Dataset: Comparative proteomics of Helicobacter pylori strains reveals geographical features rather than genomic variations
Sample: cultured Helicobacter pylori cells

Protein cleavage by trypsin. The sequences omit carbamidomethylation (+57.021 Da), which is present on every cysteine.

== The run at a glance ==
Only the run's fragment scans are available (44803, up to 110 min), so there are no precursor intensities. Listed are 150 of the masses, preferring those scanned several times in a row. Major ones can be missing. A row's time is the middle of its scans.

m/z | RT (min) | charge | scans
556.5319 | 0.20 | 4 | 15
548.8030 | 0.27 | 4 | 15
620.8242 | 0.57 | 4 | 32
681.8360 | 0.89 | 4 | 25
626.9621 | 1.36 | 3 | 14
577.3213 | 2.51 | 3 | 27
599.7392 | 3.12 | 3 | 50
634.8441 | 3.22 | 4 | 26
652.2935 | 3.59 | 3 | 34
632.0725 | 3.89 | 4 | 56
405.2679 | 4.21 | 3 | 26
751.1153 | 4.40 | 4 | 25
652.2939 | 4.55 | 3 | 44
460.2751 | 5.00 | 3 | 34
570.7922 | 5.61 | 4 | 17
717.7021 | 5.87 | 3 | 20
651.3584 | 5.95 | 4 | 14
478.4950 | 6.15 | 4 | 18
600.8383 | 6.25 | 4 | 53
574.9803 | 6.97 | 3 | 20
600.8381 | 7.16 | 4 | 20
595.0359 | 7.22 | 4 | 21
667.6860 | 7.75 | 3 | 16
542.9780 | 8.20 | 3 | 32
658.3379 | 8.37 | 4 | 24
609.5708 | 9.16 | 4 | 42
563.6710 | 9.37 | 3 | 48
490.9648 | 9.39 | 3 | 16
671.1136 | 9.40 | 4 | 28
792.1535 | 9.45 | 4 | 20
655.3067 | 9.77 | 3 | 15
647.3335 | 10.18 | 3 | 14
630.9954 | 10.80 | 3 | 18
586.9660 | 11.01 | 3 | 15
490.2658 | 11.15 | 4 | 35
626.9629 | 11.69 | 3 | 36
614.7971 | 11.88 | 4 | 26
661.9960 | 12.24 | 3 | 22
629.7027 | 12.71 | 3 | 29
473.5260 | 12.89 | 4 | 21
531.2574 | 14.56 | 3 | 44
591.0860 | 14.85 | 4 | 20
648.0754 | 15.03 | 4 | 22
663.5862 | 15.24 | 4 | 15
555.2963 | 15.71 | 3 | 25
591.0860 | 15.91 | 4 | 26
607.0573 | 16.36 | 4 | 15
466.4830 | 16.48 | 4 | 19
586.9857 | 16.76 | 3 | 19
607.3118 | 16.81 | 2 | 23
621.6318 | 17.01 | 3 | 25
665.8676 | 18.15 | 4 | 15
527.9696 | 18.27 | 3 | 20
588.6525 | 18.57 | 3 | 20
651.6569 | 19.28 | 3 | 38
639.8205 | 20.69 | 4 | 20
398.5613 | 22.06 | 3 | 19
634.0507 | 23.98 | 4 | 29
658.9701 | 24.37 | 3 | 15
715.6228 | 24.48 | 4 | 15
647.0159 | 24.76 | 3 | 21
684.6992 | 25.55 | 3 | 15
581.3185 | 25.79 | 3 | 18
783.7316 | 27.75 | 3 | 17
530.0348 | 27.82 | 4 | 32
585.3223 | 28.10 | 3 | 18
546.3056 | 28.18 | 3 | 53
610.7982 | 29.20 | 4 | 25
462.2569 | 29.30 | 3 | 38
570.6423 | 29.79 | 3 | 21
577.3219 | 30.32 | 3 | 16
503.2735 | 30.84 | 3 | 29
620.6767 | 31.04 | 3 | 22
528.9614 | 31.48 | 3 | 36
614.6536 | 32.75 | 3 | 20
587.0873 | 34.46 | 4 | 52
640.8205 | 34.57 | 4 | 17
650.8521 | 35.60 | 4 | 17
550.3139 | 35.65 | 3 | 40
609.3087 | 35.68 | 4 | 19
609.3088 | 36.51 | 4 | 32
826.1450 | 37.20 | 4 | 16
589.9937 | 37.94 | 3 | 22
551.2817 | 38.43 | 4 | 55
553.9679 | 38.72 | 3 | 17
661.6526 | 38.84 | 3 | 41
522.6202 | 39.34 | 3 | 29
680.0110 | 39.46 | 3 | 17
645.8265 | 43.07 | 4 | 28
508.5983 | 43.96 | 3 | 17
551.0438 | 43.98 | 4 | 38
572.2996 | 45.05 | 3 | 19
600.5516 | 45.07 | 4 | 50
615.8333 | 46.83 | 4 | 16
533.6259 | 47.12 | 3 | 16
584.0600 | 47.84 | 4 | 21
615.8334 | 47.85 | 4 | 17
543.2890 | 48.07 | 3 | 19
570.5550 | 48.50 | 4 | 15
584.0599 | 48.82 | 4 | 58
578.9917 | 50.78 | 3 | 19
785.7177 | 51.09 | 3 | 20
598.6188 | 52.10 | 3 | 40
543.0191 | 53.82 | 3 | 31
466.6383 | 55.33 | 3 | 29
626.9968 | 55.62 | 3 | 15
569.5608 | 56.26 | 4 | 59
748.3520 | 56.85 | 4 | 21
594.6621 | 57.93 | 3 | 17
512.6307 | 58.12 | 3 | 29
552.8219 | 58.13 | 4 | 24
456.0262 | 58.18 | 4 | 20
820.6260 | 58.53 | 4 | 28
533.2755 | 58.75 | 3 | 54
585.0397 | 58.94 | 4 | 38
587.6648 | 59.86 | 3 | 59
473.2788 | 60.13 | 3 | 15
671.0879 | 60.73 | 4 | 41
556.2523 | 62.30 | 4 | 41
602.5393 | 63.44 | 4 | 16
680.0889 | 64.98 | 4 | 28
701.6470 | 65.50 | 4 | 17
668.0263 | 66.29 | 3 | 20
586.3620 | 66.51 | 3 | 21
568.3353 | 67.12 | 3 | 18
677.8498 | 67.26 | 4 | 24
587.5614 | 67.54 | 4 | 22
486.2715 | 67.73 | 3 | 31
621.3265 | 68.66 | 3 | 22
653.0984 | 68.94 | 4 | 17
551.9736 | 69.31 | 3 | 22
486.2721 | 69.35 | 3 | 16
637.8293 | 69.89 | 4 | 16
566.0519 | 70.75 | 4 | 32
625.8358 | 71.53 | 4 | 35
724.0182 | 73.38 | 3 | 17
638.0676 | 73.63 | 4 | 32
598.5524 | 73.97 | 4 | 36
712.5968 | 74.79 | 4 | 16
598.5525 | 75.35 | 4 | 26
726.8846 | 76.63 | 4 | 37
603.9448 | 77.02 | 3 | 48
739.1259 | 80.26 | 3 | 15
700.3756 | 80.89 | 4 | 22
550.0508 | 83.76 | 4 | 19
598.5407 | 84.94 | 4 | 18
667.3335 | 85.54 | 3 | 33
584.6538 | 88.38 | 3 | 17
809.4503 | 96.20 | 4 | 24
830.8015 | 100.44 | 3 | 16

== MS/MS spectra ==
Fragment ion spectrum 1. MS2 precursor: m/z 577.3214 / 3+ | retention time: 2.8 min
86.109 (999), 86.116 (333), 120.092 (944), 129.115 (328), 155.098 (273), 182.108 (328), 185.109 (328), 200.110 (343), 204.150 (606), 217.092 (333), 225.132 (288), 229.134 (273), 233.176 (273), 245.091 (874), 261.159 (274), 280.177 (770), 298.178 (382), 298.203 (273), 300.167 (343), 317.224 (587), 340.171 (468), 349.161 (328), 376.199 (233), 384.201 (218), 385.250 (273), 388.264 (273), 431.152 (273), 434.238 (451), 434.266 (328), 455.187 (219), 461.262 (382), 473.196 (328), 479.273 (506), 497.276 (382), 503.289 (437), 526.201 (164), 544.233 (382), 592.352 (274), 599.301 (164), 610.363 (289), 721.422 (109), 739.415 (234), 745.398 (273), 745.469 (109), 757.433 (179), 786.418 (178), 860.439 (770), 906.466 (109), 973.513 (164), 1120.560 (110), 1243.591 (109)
Labelled peaks: y8 at 860.439; y3 at 317.224; b5-H2O at 479.273; y5 at 503.289; internal PSI at 298.178; b5 at 497.276; b2 at 200.110; y6-NH3^2+ at 300.167; internal DEID at 473.196; b6 at 610.363; b6-H2O at 592.352; y4 at 388.264; y7 at 745.398; b7-H2O at 739.415; b4 at 384.201; b7 at 757.433; y9 at 973.513; y10 at 1120.560
ID: QAPSIIFIDEIDAIGK (99%)

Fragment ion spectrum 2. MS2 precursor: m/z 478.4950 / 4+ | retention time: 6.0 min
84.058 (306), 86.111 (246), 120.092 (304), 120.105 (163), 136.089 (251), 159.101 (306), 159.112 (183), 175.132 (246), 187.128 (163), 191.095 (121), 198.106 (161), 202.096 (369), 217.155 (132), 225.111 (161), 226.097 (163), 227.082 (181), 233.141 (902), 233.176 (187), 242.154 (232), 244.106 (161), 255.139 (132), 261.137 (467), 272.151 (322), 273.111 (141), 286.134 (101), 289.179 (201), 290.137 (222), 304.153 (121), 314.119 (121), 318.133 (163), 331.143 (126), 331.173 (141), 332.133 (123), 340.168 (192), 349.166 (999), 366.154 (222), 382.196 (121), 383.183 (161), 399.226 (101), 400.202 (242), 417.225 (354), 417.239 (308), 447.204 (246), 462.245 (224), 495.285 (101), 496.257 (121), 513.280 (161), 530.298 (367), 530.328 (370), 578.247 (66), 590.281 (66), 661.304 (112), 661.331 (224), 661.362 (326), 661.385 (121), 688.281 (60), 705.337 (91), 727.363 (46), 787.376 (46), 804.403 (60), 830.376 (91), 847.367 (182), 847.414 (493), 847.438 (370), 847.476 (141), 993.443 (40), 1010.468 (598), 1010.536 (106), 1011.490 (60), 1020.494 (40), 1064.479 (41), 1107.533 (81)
Labelled peaks: y7 at 1010.468; y6 at 847.414; y4 at 530.298; y3 at 417.225; internal PYW at 447.204; y3-NH3 at 400.202; b4 at 462.245; y5 at 661.331; y4-NH3 at 513.280; y5^2+ at 331.173; b3-H2O at 331.143; b3-NH3 at 332.133; y10^2+ at 661.304; b6 at 705.337; y6-NH3 at 830.376; y8 at 1107.533; b5 at 590.281; b6-NH3 at 688.281; b7 at 804.403; b7-NH3 at 787.376; b9 at 1064.479; y7-NH3 at 993.443
ID: NSFLQDVPYWMLQNR (99%)

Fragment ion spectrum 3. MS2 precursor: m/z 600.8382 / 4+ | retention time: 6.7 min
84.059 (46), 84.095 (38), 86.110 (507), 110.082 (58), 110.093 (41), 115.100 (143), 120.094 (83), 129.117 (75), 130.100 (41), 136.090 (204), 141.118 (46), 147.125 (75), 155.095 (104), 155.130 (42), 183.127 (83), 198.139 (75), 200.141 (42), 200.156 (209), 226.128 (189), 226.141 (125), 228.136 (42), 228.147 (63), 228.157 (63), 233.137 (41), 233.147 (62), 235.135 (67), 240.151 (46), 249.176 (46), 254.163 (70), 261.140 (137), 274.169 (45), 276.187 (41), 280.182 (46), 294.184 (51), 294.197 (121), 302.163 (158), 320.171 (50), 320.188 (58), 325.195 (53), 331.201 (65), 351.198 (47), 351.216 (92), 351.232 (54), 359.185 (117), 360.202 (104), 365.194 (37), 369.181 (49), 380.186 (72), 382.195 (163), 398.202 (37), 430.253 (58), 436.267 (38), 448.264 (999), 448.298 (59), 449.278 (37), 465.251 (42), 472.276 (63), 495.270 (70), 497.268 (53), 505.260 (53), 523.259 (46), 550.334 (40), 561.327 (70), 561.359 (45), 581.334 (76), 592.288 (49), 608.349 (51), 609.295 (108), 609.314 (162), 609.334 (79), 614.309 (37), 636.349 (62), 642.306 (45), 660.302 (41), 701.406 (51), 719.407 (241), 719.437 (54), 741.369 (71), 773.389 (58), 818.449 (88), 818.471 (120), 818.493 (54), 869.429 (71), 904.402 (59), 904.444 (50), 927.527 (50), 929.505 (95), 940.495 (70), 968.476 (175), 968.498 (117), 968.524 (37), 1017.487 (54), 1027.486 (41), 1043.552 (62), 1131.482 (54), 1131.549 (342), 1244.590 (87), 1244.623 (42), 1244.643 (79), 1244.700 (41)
Labelled peaks: y4-NH3^2+ at 261.140; y7-NH3^2+ at 472.276; y5-NH3^2+ at 325.195; b4-NH3 at 505.260; y2 at 294.184; y11 at 1244.700; y11-NH3^2+ at 614.309
ID: NFLFLNFLFLGGGFFKPFFK (60%)

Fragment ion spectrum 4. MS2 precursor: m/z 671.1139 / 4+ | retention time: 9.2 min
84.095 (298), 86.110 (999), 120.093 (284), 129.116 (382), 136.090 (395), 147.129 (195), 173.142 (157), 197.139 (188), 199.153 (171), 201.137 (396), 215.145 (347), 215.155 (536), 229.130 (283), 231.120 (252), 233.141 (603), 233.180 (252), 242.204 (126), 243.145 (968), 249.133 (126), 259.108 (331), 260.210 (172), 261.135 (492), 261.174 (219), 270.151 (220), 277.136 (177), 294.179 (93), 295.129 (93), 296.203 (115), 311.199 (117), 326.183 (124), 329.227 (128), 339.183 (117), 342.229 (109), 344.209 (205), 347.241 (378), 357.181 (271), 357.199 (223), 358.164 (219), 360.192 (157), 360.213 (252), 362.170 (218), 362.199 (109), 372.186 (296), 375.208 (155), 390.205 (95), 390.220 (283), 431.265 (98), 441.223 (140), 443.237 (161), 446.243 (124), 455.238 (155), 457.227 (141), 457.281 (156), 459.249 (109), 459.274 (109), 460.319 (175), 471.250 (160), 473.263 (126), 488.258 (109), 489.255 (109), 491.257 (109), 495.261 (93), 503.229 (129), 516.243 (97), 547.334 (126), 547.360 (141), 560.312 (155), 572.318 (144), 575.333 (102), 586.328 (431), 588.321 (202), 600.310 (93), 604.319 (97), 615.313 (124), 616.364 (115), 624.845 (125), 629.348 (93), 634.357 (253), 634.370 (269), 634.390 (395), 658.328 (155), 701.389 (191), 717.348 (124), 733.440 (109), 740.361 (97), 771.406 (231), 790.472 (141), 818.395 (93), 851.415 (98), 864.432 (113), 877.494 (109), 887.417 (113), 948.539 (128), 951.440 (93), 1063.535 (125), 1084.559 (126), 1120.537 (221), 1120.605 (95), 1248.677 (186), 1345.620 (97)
Labelled peaks: b5-H2O at 586.328; y3 at 347.241; a2 at 215.145; b3-H2O at 372.186; y6 at 634.370; b6 at 701.389; y13 at 1248.677; y4 at 460.319; y8 at 790.472; y3-H2O at 329.227; y10 at 948.539; y5 at 547.334; y13^2+ at 624.845; y11 at 1063.535; y6-H2O at 616.364; b7 at 864.432; a3 at 362.199; y7 at 733.440; y9 at 877.494; y17-NH3^2+ at 851.415; b5 at 604.319; y12 at 1120.605; b3 at 390.205
ID: IEFLTPYVVEEIKGDASGVSSLSIK (99%)

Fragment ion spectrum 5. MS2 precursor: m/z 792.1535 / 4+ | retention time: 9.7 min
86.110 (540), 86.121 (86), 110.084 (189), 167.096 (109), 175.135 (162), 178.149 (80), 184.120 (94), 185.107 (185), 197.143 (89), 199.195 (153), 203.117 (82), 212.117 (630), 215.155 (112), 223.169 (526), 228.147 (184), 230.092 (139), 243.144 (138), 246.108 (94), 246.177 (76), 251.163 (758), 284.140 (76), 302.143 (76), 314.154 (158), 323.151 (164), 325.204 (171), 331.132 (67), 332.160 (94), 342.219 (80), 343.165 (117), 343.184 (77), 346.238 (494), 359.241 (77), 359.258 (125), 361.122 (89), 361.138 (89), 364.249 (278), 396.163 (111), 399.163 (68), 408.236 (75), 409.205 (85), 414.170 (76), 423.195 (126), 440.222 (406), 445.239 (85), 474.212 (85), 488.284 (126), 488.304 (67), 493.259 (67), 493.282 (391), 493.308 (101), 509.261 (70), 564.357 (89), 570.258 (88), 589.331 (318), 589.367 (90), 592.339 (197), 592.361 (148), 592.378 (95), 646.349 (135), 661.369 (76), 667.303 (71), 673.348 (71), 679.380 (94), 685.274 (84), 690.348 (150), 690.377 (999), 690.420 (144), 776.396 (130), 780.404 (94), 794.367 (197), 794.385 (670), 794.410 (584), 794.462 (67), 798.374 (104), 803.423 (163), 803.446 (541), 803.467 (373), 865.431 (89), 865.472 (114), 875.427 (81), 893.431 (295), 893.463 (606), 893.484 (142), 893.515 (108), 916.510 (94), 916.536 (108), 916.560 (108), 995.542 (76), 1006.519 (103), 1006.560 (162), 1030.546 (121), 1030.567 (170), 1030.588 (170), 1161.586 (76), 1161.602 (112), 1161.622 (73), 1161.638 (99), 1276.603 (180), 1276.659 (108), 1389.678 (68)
Labelled peaks: y6 at 690.377; b8 at 893.463; b7 at 794.410; b4 at 493.282; y7 at 803.467; y5 at 589.331; b5 at 592.339; y2-H2O at 228.147; y9 at 1030.588; b9 at 1006.560; b7-H2O at 776.396; y4 at 488.284; internal IND at 343.165; a8 at 865.472; y8 at 916.536; y11 at 1276.659; b6 at 679.380; internal DMN at 361.122; a5 at 564.357; y3-NH3 at 342.219; y3 at 359.241; b6-H2O at 661.369; y10 at 1161.622; y6-NH3 at 673.348
ID: HLIEVSDVINDTTQPNLDMNLLTTEIAR (99%)

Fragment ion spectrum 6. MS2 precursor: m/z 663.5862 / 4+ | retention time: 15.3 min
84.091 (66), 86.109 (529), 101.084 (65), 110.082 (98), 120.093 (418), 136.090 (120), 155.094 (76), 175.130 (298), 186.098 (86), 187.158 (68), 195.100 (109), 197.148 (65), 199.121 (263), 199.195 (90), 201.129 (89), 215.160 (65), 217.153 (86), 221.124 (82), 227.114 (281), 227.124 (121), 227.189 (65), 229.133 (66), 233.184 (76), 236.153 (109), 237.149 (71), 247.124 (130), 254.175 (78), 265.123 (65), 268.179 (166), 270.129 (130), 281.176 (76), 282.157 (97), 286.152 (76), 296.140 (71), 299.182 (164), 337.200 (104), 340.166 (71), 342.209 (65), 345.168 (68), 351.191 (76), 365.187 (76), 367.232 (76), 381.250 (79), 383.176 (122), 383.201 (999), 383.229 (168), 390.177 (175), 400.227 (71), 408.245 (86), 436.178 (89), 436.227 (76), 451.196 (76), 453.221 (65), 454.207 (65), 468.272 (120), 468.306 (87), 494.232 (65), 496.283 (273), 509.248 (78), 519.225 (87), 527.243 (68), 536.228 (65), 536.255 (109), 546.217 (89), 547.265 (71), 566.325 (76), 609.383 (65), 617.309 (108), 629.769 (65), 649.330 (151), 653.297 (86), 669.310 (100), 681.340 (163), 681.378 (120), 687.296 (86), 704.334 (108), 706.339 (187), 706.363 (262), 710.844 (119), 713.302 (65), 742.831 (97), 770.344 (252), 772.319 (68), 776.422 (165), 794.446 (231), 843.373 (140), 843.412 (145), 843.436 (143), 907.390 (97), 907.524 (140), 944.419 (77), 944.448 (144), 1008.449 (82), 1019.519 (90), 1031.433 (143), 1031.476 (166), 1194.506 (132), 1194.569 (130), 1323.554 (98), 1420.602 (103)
Labelled peaks: y3^2+ at 227.114; y6 at 770.344; b8 at 794.446; y6-CH4SO at 706.339; y9-CH4SO at 1031.476; b8-H2O at 776.422; b3 at 299.182; b7 at 681.340; y5-CH4SO at 649.330; y7-CH4SO at 843.412; y8-CH4SO at 944.448; b9 at 907.524; y21^4+ at 617.309; y12^2+ at 742.831; y7 at 907.390; y3-NH3 at 436.178; y8 at 1008.449; b5-NH3 at 436.227; b6 at 566.325; y3 at 453.221; y5 at 713.302; y7^2+ at 454.207; y10^2+ at 629.769
ID: QGLPGLDLIIFPEYSTHGIM[Oxidation]YDR (99%)

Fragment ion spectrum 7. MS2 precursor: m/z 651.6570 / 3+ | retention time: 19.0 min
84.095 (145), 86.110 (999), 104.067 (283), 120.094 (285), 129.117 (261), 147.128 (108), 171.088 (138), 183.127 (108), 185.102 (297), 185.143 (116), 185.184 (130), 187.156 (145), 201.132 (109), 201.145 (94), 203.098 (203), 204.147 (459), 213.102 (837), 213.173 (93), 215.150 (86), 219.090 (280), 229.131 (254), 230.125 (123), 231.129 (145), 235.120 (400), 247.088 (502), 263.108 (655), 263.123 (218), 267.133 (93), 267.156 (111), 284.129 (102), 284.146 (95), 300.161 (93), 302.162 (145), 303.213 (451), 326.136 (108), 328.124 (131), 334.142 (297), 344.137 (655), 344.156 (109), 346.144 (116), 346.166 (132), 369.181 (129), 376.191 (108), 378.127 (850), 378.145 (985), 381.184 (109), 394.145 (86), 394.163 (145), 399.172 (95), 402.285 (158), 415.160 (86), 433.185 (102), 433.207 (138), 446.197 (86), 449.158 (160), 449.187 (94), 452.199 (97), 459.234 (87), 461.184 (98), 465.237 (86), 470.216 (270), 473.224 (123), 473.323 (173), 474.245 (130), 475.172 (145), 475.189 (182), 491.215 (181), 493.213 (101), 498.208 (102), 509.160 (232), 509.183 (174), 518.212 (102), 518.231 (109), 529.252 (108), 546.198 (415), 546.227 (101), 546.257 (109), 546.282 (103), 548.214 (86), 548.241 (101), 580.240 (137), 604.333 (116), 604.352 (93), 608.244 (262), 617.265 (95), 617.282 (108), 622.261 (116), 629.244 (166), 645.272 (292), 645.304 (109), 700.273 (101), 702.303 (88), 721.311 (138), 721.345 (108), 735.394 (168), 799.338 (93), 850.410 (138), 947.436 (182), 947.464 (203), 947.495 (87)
Labelled peaks: y3 at 303.213; y9 at 947.464; b4 at 491.215; y5 at 473.323; y7 at 735.394; y4 at 402.285; y8 at 850.410; b6 at 721.311; y9^2+ at 474.245; b4-H2O at 473.224; b5 at 622.261; a2 at 201.132; b3 at 376.191; y6 at 604.352; y9-H2O^2+ at 465.237
ID: IDFDMVIATPDMMAVVGK (90%)

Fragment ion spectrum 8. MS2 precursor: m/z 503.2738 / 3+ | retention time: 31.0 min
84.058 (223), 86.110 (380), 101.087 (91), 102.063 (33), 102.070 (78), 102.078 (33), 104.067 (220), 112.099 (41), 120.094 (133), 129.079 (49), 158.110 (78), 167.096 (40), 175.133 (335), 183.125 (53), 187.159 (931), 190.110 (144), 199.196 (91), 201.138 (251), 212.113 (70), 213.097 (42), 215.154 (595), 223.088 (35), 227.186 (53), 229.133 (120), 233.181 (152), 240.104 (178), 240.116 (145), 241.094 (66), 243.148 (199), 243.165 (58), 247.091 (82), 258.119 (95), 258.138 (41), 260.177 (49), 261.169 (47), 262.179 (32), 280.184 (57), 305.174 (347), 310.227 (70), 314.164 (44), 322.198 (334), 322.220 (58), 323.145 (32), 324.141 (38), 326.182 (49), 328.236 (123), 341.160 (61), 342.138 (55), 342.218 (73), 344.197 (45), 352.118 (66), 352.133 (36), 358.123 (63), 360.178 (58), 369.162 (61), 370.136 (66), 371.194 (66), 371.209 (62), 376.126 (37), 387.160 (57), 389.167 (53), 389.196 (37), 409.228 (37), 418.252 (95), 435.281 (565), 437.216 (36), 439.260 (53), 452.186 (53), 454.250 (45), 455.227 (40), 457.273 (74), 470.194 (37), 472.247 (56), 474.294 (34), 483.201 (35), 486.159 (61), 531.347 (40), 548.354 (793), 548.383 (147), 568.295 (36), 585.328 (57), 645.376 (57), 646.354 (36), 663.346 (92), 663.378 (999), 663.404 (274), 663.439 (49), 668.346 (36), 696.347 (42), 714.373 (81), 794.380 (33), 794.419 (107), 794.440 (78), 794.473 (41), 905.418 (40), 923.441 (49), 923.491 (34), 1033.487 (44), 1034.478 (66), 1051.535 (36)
Labelled peaks: y5 at 663.378; y4 at 548.354; y3 at 435.281; y2-NH3 at 305.174; y2 at 322.198; b3 at 328.236; y6 at 794.419; y3-NH3 at 418.252; b6 at 714.373; b4 at 457.273; b3-H2O at 310.227; internal IEQ at 371.194; y8-NH3 at 1034.478; internal EQE at 387.160; b5 at 585.328; y5-H2O at 645.376; b4-H2O at 439.260; y7 at 923.441; y8-H2O at 1033.487; b6-H2O at 696.347; y4-NH3 at 531.347; internal EMD at 376.126; y6-NH3^2+ at 389.196; b5-NH3 at 568.295; y5-NH3 at 646.354; y8 at 1051.535
ID: TIIEQEMDLLFR (99%)

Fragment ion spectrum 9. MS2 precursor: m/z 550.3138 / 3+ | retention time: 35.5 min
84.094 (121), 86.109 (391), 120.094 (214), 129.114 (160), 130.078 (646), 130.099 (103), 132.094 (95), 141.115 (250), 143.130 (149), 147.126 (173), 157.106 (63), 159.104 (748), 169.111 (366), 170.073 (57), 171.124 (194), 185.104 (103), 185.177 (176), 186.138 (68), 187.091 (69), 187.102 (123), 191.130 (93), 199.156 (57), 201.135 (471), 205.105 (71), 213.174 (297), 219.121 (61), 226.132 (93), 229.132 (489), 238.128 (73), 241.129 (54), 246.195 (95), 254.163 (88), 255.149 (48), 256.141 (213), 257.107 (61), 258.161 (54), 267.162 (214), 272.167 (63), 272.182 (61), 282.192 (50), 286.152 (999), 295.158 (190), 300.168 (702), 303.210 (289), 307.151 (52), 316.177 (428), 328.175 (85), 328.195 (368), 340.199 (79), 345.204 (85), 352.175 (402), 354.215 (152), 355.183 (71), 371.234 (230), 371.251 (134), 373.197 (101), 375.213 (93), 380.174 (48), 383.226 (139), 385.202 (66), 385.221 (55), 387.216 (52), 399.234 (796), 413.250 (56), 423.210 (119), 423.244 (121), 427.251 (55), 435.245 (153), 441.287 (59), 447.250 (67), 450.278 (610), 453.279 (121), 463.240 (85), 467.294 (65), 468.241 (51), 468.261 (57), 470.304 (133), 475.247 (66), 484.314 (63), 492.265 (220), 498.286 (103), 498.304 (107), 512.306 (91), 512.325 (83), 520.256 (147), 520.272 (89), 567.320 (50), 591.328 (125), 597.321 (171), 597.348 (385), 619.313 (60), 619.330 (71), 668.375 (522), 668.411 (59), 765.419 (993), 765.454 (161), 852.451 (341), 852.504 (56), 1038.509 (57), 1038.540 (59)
Labelled peaks: b3 at 286.152; y7 at 765.419; b4 at 399.234; y4 at 450.278; y6 at 668.375; y5 at 597.348; y8 at 852.451; y3 at 303.210; a4 at 371.234; internal PAFFG at 520.256; y7^2+ at 383.226; a5 at 470.304; internal AFFG at 423.210; b5 at 498.286; internal PAFF at 463.240; internal LVLW at 512.325; internal PAFFGV at 619.330; y9 at 1038.540; y10-H2O^2+ at 567.320
ID: VADLVLWSPAFFGVK (99%)

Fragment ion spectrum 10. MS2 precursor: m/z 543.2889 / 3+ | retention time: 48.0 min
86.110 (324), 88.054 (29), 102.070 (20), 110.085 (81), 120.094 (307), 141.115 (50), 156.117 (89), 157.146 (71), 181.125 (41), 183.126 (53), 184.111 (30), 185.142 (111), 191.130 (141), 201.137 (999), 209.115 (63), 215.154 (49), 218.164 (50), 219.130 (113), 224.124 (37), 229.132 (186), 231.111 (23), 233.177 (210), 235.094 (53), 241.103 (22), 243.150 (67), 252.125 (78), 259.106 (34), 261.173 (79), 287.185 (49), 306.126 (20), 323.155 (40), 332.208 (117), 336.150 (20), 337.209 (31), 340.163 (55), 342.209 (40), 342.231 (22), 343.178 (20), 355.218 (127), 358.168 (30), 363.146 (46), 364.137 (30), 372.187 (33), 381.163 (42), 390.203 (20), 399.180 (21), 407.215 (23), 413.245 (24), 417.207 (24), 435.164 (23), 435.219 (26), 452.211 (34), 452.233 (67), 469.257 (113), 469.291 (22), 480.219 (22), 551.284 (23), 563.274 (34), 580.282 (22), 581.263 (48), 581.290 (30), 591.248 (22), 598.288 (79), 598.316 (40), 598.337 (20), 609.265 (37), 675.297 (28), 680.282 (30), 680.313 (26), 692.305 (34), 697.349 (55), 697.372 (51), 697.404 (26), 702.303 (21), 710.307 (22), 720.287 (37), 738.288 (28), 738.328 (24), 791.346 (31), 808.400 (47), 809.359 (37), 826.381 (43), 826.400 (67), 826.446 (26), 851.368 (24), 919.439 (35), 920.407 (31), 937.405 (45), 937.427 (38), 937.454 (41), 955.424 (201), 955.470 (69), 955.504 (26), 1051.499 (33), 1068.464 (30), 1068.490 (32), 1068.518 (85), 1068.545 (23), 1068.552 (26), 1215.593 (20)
Labelled peaks: y3 at 355.218; y4 at 469.257; y5 at 598.288; y8 at 955.470; y4-NH3 at 452.233; y7 at 826.400; b12-NH3^2+ at 697.349; y6 at 697.372; y5-NH3 at 581.263; y7-H2O at 808.400; b3 at 342.209; y8-H2O at 937.427; y7-NH3 at 809.359; y9-NH3 at 1051.499; y6-NH3 at 680.313; b4 at 413.245; y9 at 1068.545; y5-H2O at 580.282; y10 at 1215.593
ID: DILAFLEEVENHAK (99%)

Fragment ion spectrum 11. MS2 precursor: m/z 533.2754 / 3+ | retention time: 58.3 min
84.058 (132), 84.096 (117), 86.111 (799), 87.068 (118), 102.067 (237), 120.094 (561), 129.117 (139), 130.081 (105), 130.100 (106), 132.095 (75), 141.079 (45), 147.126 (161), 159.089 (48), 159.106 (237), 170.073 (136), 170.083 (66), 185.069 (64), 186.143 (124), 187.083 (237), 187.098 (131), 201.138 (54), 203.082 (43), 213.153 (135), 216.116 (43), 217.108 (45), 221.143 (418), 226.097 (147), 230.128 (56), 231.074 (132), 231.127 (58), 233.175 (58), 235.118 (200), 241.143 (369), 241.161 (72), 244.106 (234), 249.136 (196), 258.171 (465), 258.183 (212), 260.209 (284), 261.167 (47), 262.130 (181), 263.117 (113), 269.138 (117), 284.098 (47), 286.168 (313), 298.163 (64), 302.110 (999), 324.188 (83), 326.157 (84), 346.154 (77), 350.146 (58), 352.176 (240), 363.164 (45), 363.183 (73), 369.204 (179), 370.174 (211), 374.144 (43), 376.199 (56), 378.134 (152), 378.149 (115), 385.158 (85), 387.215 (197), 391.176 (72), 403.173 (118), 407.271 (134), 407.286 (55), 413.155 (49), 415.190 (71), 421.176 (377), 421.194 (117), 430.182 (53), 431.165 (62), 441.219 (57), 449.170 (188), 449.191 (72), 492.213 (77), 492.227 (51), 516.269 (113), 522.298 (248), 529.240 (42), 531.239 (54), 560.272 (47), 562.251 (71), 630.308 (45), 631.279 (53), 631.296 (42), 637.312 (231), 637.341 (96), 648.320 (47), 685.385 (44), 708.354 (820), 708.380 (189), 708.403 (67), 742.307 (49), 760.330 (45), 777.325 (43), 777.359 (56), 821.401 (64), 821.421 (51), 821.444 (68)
Labelled peaks: y6 at 708.354; a2 at 258.171; b2 at 286.168; y4 at 522.298; y5 at 637.312; b3 at 387.215; b3-H2O at 369.204; y3 at 407.271; b4-H2O at 516.269; y7 at 821.444; b6 at 777.359; b5-NH3 at 631.279; a1 at 159.089; b5 at 648.320; b6-NH3 at 760.330; b5-H2O at 630.308
ID: WVTFNEIADDFLK (99%)

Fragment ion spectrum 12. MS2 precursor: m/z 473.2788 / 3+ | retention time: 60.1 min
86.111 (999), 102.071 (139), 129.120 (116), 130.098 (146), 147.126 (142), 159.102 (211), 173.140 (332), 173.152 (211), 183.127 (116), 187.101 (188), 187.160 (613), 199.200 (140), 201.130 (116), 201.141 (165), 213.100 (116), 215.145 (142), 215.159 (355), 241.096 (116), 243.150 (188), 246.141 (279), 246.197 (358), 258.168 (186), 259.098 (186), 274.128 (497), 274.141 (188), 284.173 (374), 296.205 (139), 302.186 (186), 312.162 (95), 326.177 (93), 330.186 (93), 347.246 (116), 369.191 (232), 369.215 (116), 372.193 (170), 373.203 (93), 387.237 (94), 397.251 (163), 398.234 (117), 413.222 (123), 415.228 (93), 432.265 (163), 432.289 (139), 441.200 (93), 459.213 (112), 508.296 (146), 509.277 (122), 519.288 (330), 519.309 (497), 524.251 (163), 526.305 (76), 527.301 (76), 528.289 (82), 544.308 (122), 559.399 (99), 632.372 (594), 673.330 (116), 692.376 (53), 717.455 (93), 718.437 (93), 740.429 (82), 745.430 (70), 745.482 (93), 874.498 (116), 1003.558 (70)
Labelled peaks: y5 at 632.372; b3-H2O at 284.173; y4 at 519.288; b3 at 302.186; b4-H2O at 397.251; y3 at 432.265; b2 at 215.145; b5 at 544.308; b6 at 673.330; y7 at 874.498; y3-NH3 at 415.228; y6 at 745.482; b5-H2O at 526.305; y8 at 1003.558
ID: TLSLEELISWVK (99%)

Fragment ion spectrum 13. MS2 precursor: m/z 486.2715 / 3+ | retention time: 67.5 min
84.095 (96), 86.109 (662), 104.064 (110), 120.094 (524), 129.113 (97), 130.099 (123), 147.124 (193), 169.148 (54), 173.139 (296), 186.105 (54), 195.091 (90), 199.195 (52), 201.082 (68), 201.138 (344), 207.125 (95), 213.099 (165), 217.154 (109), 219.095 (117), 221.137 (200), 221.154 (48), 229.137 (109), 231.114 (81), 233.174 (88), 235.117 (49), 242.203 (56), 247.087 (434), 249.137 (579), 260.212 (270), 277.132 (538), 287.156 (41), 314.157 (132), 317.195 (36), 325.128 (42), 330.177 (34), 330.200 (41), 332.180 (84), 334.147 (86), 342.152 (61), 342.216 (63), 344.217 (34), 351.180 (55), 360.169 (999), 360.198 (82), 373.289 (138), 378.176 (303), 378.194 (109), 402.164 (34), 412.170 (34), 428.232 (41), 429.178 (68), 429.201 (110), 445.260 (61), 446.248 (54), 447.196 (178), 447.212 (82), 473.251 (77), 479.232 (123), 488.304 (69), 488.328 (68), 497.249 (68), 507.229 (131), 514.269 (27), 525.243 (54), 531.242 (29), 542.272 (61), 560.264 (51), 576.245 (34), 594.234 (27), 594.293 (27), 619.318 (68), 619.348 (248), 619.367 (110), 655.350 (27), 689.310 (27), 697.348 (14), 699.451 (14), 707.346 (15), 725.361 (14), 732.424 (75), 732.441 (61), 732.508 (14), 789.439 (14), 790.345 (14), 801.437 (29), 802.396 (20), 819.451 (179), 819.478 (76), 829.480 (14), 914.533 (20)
Labelled peaks: b3-H2O at 360.169; a2 at 249.137; b2 at 277.132; b3 at 378.176; y5 at 619.348; internal SIMD at 447.196; y3 at 373.289; b4-H2O at 507.229; internal IMDI at 473.251; y7 at 819.478; y6 at 732.424; y4 at 488.304; a4 at 497.249; internal ISIM at 445.260; b4 at 525.243; y7-H2O at 801.437; y11^2+ at 655.350; y8-H2O at 914.533; b6-H2O at 707.346; b6 at 725.361
ID: FETFISIMDILK (99%)

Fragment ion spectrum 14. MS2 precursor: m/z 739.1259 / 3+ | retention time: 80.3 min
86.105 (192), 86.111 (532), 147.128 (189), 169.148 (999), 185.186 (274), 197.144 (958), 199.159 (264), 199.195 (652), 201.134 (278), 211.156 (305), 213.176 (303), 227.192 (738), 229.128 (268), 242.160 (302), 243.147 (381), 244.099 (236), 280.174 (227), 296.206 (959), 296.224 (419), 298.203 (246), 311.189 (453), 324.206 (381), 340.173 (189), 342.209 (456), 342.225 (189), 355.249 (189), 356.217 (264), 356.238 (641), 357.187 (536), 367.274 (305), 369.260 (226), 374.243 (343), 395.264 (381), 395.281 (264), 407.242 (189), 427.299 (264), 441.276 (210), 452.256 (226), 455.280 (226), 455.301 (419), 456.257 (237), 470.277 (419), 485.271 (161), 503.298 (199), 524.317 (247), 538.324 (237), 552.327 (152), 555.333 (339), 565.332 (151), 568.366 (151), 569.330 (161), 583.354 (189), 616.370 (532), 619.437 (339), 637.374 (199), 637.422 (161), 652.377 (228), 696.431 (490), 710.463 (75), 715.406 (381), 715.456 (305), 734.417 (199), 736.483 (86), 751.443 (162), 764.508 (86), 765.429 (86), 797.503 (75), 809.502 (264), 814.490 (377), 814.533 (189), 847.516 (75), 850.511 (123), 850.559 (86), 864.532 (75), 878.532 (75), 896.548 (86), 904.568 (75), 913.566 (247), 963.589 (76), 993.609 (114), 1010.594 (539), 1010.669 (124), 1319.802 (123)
Labelled peaks: y9 at 1010.594; y5 at 616.370; b6 at 696.431; y4-H2O^2+ at 243.147; internal VPVV at 395.264; y7 at 814.490; y3 at 374.243; y10^2+ at 555.333; y6 at 715.456; b3 at 356.217; b7 at 809.502; y8 at 913.566; b4 at 455.280; y4 at 503.298; y14-H2O^2+ at 751.443; y4-H2O at 485.271; b5 at 568.366; y12 at 1319.802; b9 at 993.609; b8 at 896.548; y7-NH3 at 797.503; b8-H2O at 878.532
ID: IIEVLQISPIVPVVVIENIK (99%)

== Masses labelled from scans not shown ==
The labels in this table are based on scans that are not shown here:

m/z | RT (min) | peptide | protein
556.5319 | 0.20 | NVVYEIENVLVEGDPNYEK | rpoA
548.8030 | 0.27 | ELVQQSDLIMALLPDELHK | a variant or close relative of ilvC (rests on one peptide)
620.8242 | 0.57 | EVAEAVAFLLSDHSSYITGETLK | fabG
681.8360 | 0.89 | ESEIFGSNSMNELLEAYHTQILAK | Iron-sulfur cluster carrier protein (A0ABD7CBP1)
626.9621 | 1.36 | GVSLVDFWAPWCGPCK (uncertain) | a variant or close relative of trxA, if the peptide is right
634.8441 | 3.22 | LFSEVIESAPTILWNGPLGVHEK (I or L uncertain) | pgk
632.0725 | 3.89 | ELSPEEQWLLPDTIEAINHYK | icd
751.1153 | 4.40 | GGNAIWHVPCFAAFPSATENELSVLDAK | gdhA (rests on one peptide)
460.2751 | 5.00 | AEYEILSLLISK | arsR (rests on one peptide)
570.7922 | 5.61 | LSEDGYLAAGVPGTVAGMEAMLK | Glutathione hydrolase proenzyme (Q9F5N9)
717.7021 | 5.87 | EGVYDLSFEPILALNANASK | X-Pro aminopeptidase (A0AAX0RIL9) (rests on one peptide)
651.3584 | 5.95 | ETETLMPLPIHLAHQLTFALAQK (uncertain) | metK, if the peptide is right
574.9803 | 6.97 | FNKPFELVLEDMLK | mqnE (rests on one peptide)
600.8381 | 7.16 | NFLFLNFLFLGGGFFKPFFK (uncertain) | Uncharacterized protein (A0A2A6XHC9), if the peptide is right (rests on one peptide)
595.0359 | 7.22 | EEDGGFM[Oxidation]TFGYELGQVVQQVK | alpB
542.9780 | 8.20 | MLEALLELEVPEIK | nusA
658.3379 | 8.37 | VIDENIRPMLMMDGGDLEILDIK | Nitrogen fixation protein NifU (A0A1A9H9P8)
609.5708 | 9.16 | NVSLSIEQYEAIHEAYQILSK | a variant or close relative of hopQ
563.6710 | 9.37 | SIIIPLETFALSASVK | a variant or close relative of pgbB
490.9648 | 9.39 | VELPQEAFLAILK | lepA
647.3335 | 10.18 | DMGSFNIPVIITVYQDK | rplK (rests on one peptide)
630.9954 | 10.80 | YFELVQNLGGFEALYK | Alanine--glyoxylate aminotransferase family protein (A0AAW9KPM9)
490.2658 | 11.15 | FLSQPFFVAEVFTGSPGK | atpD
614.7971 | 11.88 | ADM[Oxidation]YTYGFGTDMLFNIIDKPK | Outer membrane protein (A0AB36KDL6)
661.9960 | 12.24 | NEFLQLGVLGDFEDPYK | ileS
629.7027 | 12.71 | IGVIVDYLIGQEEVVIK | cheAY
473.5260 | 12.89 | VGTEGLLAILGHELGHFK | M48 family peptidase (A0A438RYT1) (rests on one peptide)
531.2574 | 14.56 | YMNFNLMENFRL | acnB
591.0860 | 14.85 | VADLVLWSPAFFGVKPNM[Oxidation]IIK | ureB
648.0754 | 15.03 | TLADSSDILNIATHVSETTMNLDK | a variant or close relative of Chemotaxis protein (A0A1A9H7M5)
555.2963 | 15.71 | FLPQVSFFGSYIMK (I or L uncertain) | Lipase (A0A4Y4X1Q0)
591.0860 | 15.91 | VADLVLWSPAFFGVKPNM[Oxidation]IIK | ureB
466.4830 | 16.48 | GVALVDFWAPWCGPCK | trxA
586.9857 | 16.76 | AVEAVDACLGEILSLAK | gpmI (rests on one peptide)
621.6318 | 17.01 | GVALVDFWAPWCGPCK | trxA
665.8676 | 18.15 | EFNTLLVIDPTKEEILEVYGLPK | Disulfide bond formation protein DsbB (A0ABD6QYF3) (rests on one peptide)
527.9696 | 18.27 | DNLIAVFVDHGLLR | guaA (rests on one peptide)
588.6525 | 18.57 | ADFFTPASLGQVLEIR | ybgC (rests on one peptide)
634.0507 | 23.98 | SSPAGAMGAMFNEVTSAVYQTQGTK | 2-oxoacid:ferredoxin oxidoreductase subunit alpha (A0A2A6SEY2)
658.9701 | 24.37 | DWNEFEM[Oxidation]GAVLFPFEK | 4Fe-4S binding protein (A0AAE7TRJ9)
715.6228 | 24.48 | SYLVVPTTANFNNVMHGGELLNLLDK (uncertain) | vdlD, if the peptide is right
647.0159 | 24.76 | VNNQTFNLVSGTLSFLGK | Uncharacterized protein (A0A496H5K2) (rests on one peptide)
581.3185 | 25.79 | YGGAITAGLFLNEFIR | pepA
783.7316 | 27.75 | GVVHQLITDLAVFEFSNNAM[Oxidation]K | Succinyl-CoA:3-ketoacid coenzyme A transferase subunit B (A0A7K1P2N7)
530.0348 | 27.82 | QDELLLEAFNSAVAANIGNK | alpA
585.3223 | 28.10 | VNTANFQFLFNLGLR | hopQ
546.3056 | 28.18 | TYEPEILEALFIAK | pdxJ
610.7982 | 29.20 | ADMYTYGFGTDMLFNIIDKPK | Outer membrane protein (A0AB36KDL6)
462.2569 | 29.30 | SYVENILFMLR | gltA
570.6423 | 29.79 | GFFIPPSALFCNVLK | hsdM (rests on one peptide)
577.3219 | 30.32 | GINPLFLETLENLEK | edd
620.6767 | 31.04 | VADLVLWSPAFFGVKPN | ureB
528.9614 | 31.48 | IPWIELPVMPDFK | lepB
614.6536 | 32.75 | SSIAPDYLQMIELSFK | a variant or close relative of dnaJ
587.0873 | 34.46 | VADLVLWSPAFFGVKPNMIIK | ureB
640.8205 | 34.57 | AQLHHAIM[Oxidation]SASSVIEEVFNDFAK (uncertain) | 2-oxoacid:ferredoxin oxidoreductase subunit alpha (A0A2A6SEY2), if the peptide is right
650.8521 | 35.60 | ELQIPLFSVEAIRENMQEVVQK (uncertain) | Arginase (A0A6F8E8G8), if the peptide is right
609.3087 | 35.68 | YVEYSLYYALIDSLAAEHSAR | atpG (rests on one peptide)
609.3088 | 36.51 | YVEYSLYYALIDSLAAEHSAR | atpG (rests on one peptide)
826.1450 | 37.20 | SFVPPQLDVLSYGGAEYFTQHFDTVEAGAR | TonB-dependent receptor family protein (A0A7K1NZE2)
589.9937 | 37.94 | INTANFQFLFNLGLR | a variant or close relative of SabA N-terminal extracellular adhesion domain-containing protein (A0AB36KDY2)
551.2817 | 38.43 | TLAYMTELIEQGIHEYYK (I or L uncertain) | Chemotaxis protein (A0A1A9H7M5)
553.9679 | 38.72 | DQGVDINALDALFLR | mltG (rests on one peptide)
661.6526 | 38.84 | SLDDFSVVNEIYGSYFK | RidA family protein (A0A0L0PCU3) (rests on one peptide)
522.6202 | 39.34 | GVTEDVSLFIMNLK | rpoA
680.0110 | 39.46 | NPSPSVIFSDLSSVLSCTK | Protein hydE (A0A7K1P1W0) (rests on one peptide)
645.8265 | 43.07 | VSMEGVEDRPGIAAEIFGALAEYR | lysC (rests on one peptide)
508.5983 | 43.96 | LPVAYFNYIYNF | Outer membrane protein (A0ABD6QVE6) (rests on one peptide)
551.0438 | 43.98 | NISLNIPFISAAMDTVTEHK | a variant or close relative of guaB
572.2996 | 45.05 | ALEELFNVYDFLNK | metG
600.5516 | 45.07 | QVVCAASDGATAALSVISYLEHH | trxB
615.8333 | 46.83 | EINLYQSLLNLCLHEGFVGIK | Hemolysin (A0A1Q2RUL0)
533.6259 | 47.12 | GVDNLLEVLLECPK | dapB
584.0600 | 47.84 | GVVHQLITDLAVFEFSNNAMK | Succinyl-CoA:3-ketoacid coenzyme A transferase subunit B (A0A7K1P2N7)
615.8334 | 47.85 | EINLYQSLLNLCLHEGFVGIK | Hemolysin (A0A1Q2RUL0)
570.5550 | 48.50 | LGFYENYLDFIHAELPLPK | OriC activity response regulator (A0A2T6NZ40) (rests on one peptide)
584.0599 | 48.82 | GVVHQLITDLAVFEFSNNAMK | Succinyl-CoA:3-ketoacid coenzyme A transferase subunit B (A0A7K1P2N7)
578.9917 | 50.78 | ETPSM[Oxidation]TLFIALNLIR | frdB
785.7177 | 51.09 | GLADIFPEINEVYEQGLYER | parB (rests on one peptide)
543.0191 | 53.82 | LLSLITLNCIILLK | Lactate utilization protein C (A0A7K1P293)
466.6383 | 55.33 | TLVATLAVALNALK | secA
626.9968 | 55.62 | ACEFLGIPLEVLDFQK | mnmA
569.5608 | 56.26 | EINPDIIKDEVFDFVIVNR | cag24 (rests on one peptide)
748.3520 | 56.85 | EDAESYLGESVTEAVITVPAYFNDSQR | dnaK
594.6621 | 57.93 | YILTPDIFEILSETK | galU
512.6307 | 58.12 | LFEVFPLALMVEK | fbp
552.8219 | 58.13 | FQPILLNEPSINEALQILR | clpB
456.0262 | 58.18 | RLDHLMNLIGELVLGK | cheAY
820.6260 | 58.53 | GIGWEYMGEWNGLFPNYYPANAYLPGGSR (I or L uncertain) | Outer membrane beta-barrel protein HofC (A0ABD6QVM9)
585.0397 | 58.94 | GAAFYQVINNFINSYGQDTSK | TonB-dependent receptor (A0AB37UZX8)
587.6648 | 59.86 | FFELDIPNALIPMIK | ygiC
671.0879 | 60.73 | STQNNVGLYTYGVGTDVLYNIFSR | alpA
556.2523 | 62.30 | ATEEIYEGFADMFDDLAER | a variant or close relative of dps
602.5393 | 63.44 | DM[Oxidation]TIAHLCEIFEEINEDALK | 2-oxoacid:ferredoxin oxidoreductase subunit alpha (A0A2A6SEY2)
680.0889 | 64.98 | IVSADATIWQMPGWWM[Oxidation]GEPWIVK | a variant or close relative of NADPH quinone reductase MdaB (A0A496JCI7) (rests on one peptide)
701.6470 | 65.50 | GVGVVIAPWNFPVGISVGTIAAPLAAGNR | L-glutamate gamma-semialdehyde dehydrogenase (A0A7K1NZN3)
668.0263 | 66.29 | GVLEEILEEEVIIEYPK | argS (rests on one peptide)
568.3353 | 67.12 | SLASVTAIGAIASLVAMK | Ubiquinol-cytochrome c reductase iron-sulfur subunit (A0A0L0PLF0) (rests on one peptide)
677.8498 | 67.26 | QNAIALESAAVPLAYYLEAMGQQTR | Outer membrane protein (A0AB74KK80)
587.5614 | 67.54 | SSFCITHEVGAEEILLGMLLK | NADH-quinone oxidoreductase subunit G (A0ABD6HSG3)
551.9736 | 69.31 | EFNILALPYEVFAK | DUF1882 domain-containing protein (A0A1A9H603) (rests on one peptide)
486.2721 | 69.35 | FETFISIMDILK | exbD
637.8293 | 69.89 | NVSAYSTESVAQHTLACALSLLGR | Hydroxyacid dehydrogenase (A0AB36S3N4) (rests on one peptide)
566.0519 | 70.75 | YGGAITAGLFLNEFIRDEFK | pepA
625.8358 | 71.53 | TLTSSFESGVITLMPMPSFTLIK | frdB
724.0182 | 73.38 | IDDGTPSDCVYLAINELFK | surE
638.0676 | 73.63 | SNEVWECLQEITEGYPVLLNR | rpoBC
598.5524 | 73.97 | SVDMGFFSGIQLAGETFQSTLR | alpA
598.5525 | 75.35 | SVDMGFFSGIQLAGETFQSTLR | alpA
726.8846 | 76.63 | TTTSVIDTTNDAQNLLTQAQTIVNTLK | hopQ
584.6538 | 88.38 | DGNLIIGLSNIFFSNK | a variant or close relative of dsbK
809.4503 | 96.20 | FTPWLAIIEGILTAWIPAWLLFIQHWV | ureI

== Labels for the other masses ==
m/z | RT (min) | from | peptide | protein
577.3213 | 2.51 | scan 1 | QAPSIIFIDEIDAIGK | ftsH
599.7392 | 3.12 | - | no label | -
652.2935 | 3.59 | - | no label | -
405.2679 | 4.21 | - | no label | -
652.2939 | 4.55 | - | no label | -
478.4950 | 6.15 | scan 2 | NSFLQDVPYWMLQNR | Tumor necrosis factor alpha-inducing protein (A0A7K1P0X1)
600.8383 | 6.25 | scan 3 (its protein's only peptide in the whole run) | NFLFLNFLFLGGGFFKPFFK (uncertain) | Uncharacterized protein (A0A2A6XHC9), if the peptide is right (rests on one peptide)
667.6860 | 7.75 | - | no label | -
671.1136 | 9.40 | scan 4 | IEFLTPYVVEEIKGDASGVSSLSIK | trxB
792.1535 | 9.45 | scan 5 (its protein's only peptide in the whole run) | HLIEVSDVINDTTQPNLDMNLLTTEIAR | lpoB (rests on one peptide)
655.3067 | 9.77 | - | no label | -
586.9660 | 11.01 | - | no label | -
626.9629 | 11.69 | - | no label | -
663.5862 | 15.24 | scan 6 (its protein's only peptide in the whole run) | QGLPGLDLIIFPEYSTHGIM[Oxidation]YDR | amiE (rests on one peptide)
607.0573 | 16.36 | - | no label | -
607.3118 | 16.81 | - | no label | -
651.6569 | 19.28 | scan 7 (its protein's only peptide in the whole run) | IDFDMVIATPDMMAVVGK | rplA (rests on one peptide)
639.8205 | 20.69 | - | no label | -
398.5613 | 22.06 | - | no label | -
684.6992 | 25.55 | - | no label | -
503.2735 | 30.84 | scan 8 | TIIEQEMDLLFR | tig
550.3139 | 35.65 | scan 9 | VADLVLWSPAFFGVK | ureB
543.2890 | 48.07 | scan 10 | DILAFLEEVENHAK | gyrB
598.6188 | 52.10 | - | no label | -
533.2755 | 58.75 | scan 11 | WVTFNEIADDFLK | pgdA
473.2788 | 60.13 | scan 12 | TLSLEELISWVK | Succinyldiaminopimelate transaminase (A0A7K1P1V2)
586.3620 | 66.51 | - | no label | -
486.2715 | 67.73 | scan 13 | FETFISIMDILK | exbD
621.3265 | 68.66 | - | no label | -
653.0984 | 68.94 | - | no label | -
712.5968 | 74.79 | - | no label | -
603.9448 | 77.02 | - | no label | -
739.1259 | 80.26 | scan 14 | IIEVLQISPIVPVVVIENIK | 2-dehydro-3-deoxy-phosphogluconate aldolase (A0A438XPD4)
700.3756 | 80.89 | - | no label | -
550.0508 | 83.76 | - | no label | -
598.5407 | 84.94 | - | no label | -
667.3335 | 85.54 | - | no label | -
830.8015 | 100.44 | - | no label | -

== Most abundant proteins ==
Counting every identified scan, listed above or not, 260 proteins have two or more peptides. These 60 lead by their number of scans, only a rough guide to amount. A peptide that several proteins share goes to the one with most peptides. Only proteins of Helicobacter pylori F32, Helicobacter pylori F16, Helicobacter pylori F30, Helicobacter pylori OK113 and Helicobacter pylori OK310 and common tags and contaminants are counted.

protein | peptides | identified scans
Alkyl hydroperoxide reductase C (ahpC, P21762) | 8 | 2736
Chaperonin GroEL (groEL, P42383) | 13 | 2622
Elongation factor Tu (tuf, P56003) | 4 | 877
Flavodoxin (HG562_05655, A0A086RPY4) | 4 | 654
Urease subunit beta (ureB, P69996) | 9 | 432
Adhesin (alpA, A0PAQ8) | 9 | 201
DNA protection during starvation protein (dps, P43313) | 3 | 193
Ferritin (BB432_03025, A0A0J8H1R0) | 5 | 184
Succinyl-CoA:3-ketoacid coenzyme A transferase subunit B (F7218_07415, A0A7K1P2N7) | 4 | 163
Urease subunit alpha (ureA, P14916) | 3 | 159
Adhesin (alpB, A0PAR1) | 6 | 138
3-dehydroquinate dehydratase (aroQ, Q48255) | 3 | 138
HopQ (hopQ, Q3KRX2) | 12 | 137
Thioredoxin reductase (trxB, P56431) | 5 | 122
ATP synthase subunit beta (atpD, P55988) | 7 | 109
Bifunctional DNA-directed RNA polymerase subunit beta-beta' (rpoBC, O25806) | 17 | 103
Chemotaxis protein (AA973_00520, A0A1A9H7M5) | 8 | 96
DegQ family serine endoprotease (HK440_03025, A0A293VDS8) | 4 | 93
Cytosol aminopeptidase (pepA, O25294) | 3 | 92
2-oxoacid:ferredoxin oxidoreductase subunit alpha (EGW01_02425, A0A2A6SEY2) | 6 | 89
Aconitate hydratase B (acnB, Q9ZL64) | 8 | 81
Citrate synthase (gltA, Q9ZN37) | 3 | 80
Isocitrate dehydrogenase [NADP] (icd, P56063) | 2 | 80
Outer membrane protein (B0X41_01985, A0AB36KDL6) | 3 | 73
Inosine-5'-monophosphate dehydrogenase (guaB, P56088) | 2 | 73
Acid--amine ligase YgiC (ygiC, A0AAD1G4H9) | 4 | 70
Enolase (eno, P48285) | 6 | 64
Biopolymer transport protein ExbD (exbD, A0A1Q2QV09) | 4 | 64
Sensor histidine kinase CheAY (cheAY, O25153) | 6 | 63
Chaperone protein DnaK (dnaK, P55994) | 3 | 61
DNA-directed RNA polymerase subunit alpha (rpoA, Q9ZJT5) | 2 | 61
Pyridoxine 5'-phosphate synthase (pdxJ, A0A6F8EW83) | 2 | 59
Peptidoglycan deacetylase (pgdA, O25080) | 5 | 58
Trigger factor (tig, P56420) | 5 | 57
TonB-dependent receptor (EC547_05170, A0AB37UZX8) | 3 | 57
Thioredoxin (trxA, A0AAE7PJ15) | 3 | 56
Outer membrane beta-barrel protein HofC (B0X56_07140, A0ABD6QVM9) | 3 | 50
Chaperone protein ClpB (clpB, P71404) | 7 | 49
Isoleucine--tRNA ligase (ileS, A0AAE7P5F0) | 9 | 46
Methionine--tRNA ligase (metG, P56127) | 5 | 45
Plasminogen-binding protein PgbB (pgbB, O25534) | 4 | 45
ATP-dependent zinc metalloprotease FtsH (ftsH, P71408) | 4 | 45
Hemolysin (F7218_05725, A0A1Q2RUL0) | 2 | 44
Fumarate reductase iron-sulfur subunit (frdB, O06914) | 2 | 43
Protein translocase subunit SecA (secA, O25475) | 4 | 42
Signal peptidase I (lepB, O25300) | 2 | 41
Nickel-dependent hydrogenase large subunit (F7218_07490, A0A7K1P1Y1) | 5 | 40
Tumor necrosis factor alpha-inducing protein (F7218_05740, A0A7K1P0X1) | 3 | 40
Outer membrane protein (AM496_06810, A0ABD4B4A8) | 3 | 39
M3 family oligoendopeptidase (HK440_03115, A0AAE7AN98) | 7 | 37
Phosphoglycerate kinase (pgk, Q9ZJP1) | 4 | 37
SabA N-terminal extracellular adhesion domain-containing protein (B0X41_03005, A0AB36KDY2) (or a close relative) | 4 | 36
Fructose-1,6-bisphosphatase class 1 (fbp, A0A0L0Q431) | 2 | 36
Protein RecA (recA, P42445) | 4 | 35
Peptidase S41 (B0X56_03870, A0ABD6QXG8) | 4 | 35
L-glutamate gamma-semialdehyde dehydrogenase (F7218_02085, A0A7K1NZN3) | 8 | 33
Aspartate ammonia-lyase (aspA, P56149) | 5 | 33
Transcription termination/antitermination protein NusA (nusA, Q9ZJA6) | 4 | 33
Uridylate kinase (pyrH, P56106) | 3 | 30
Lactate utilization protein C (F7218_07610, A0A7K1P293) | 2 | 30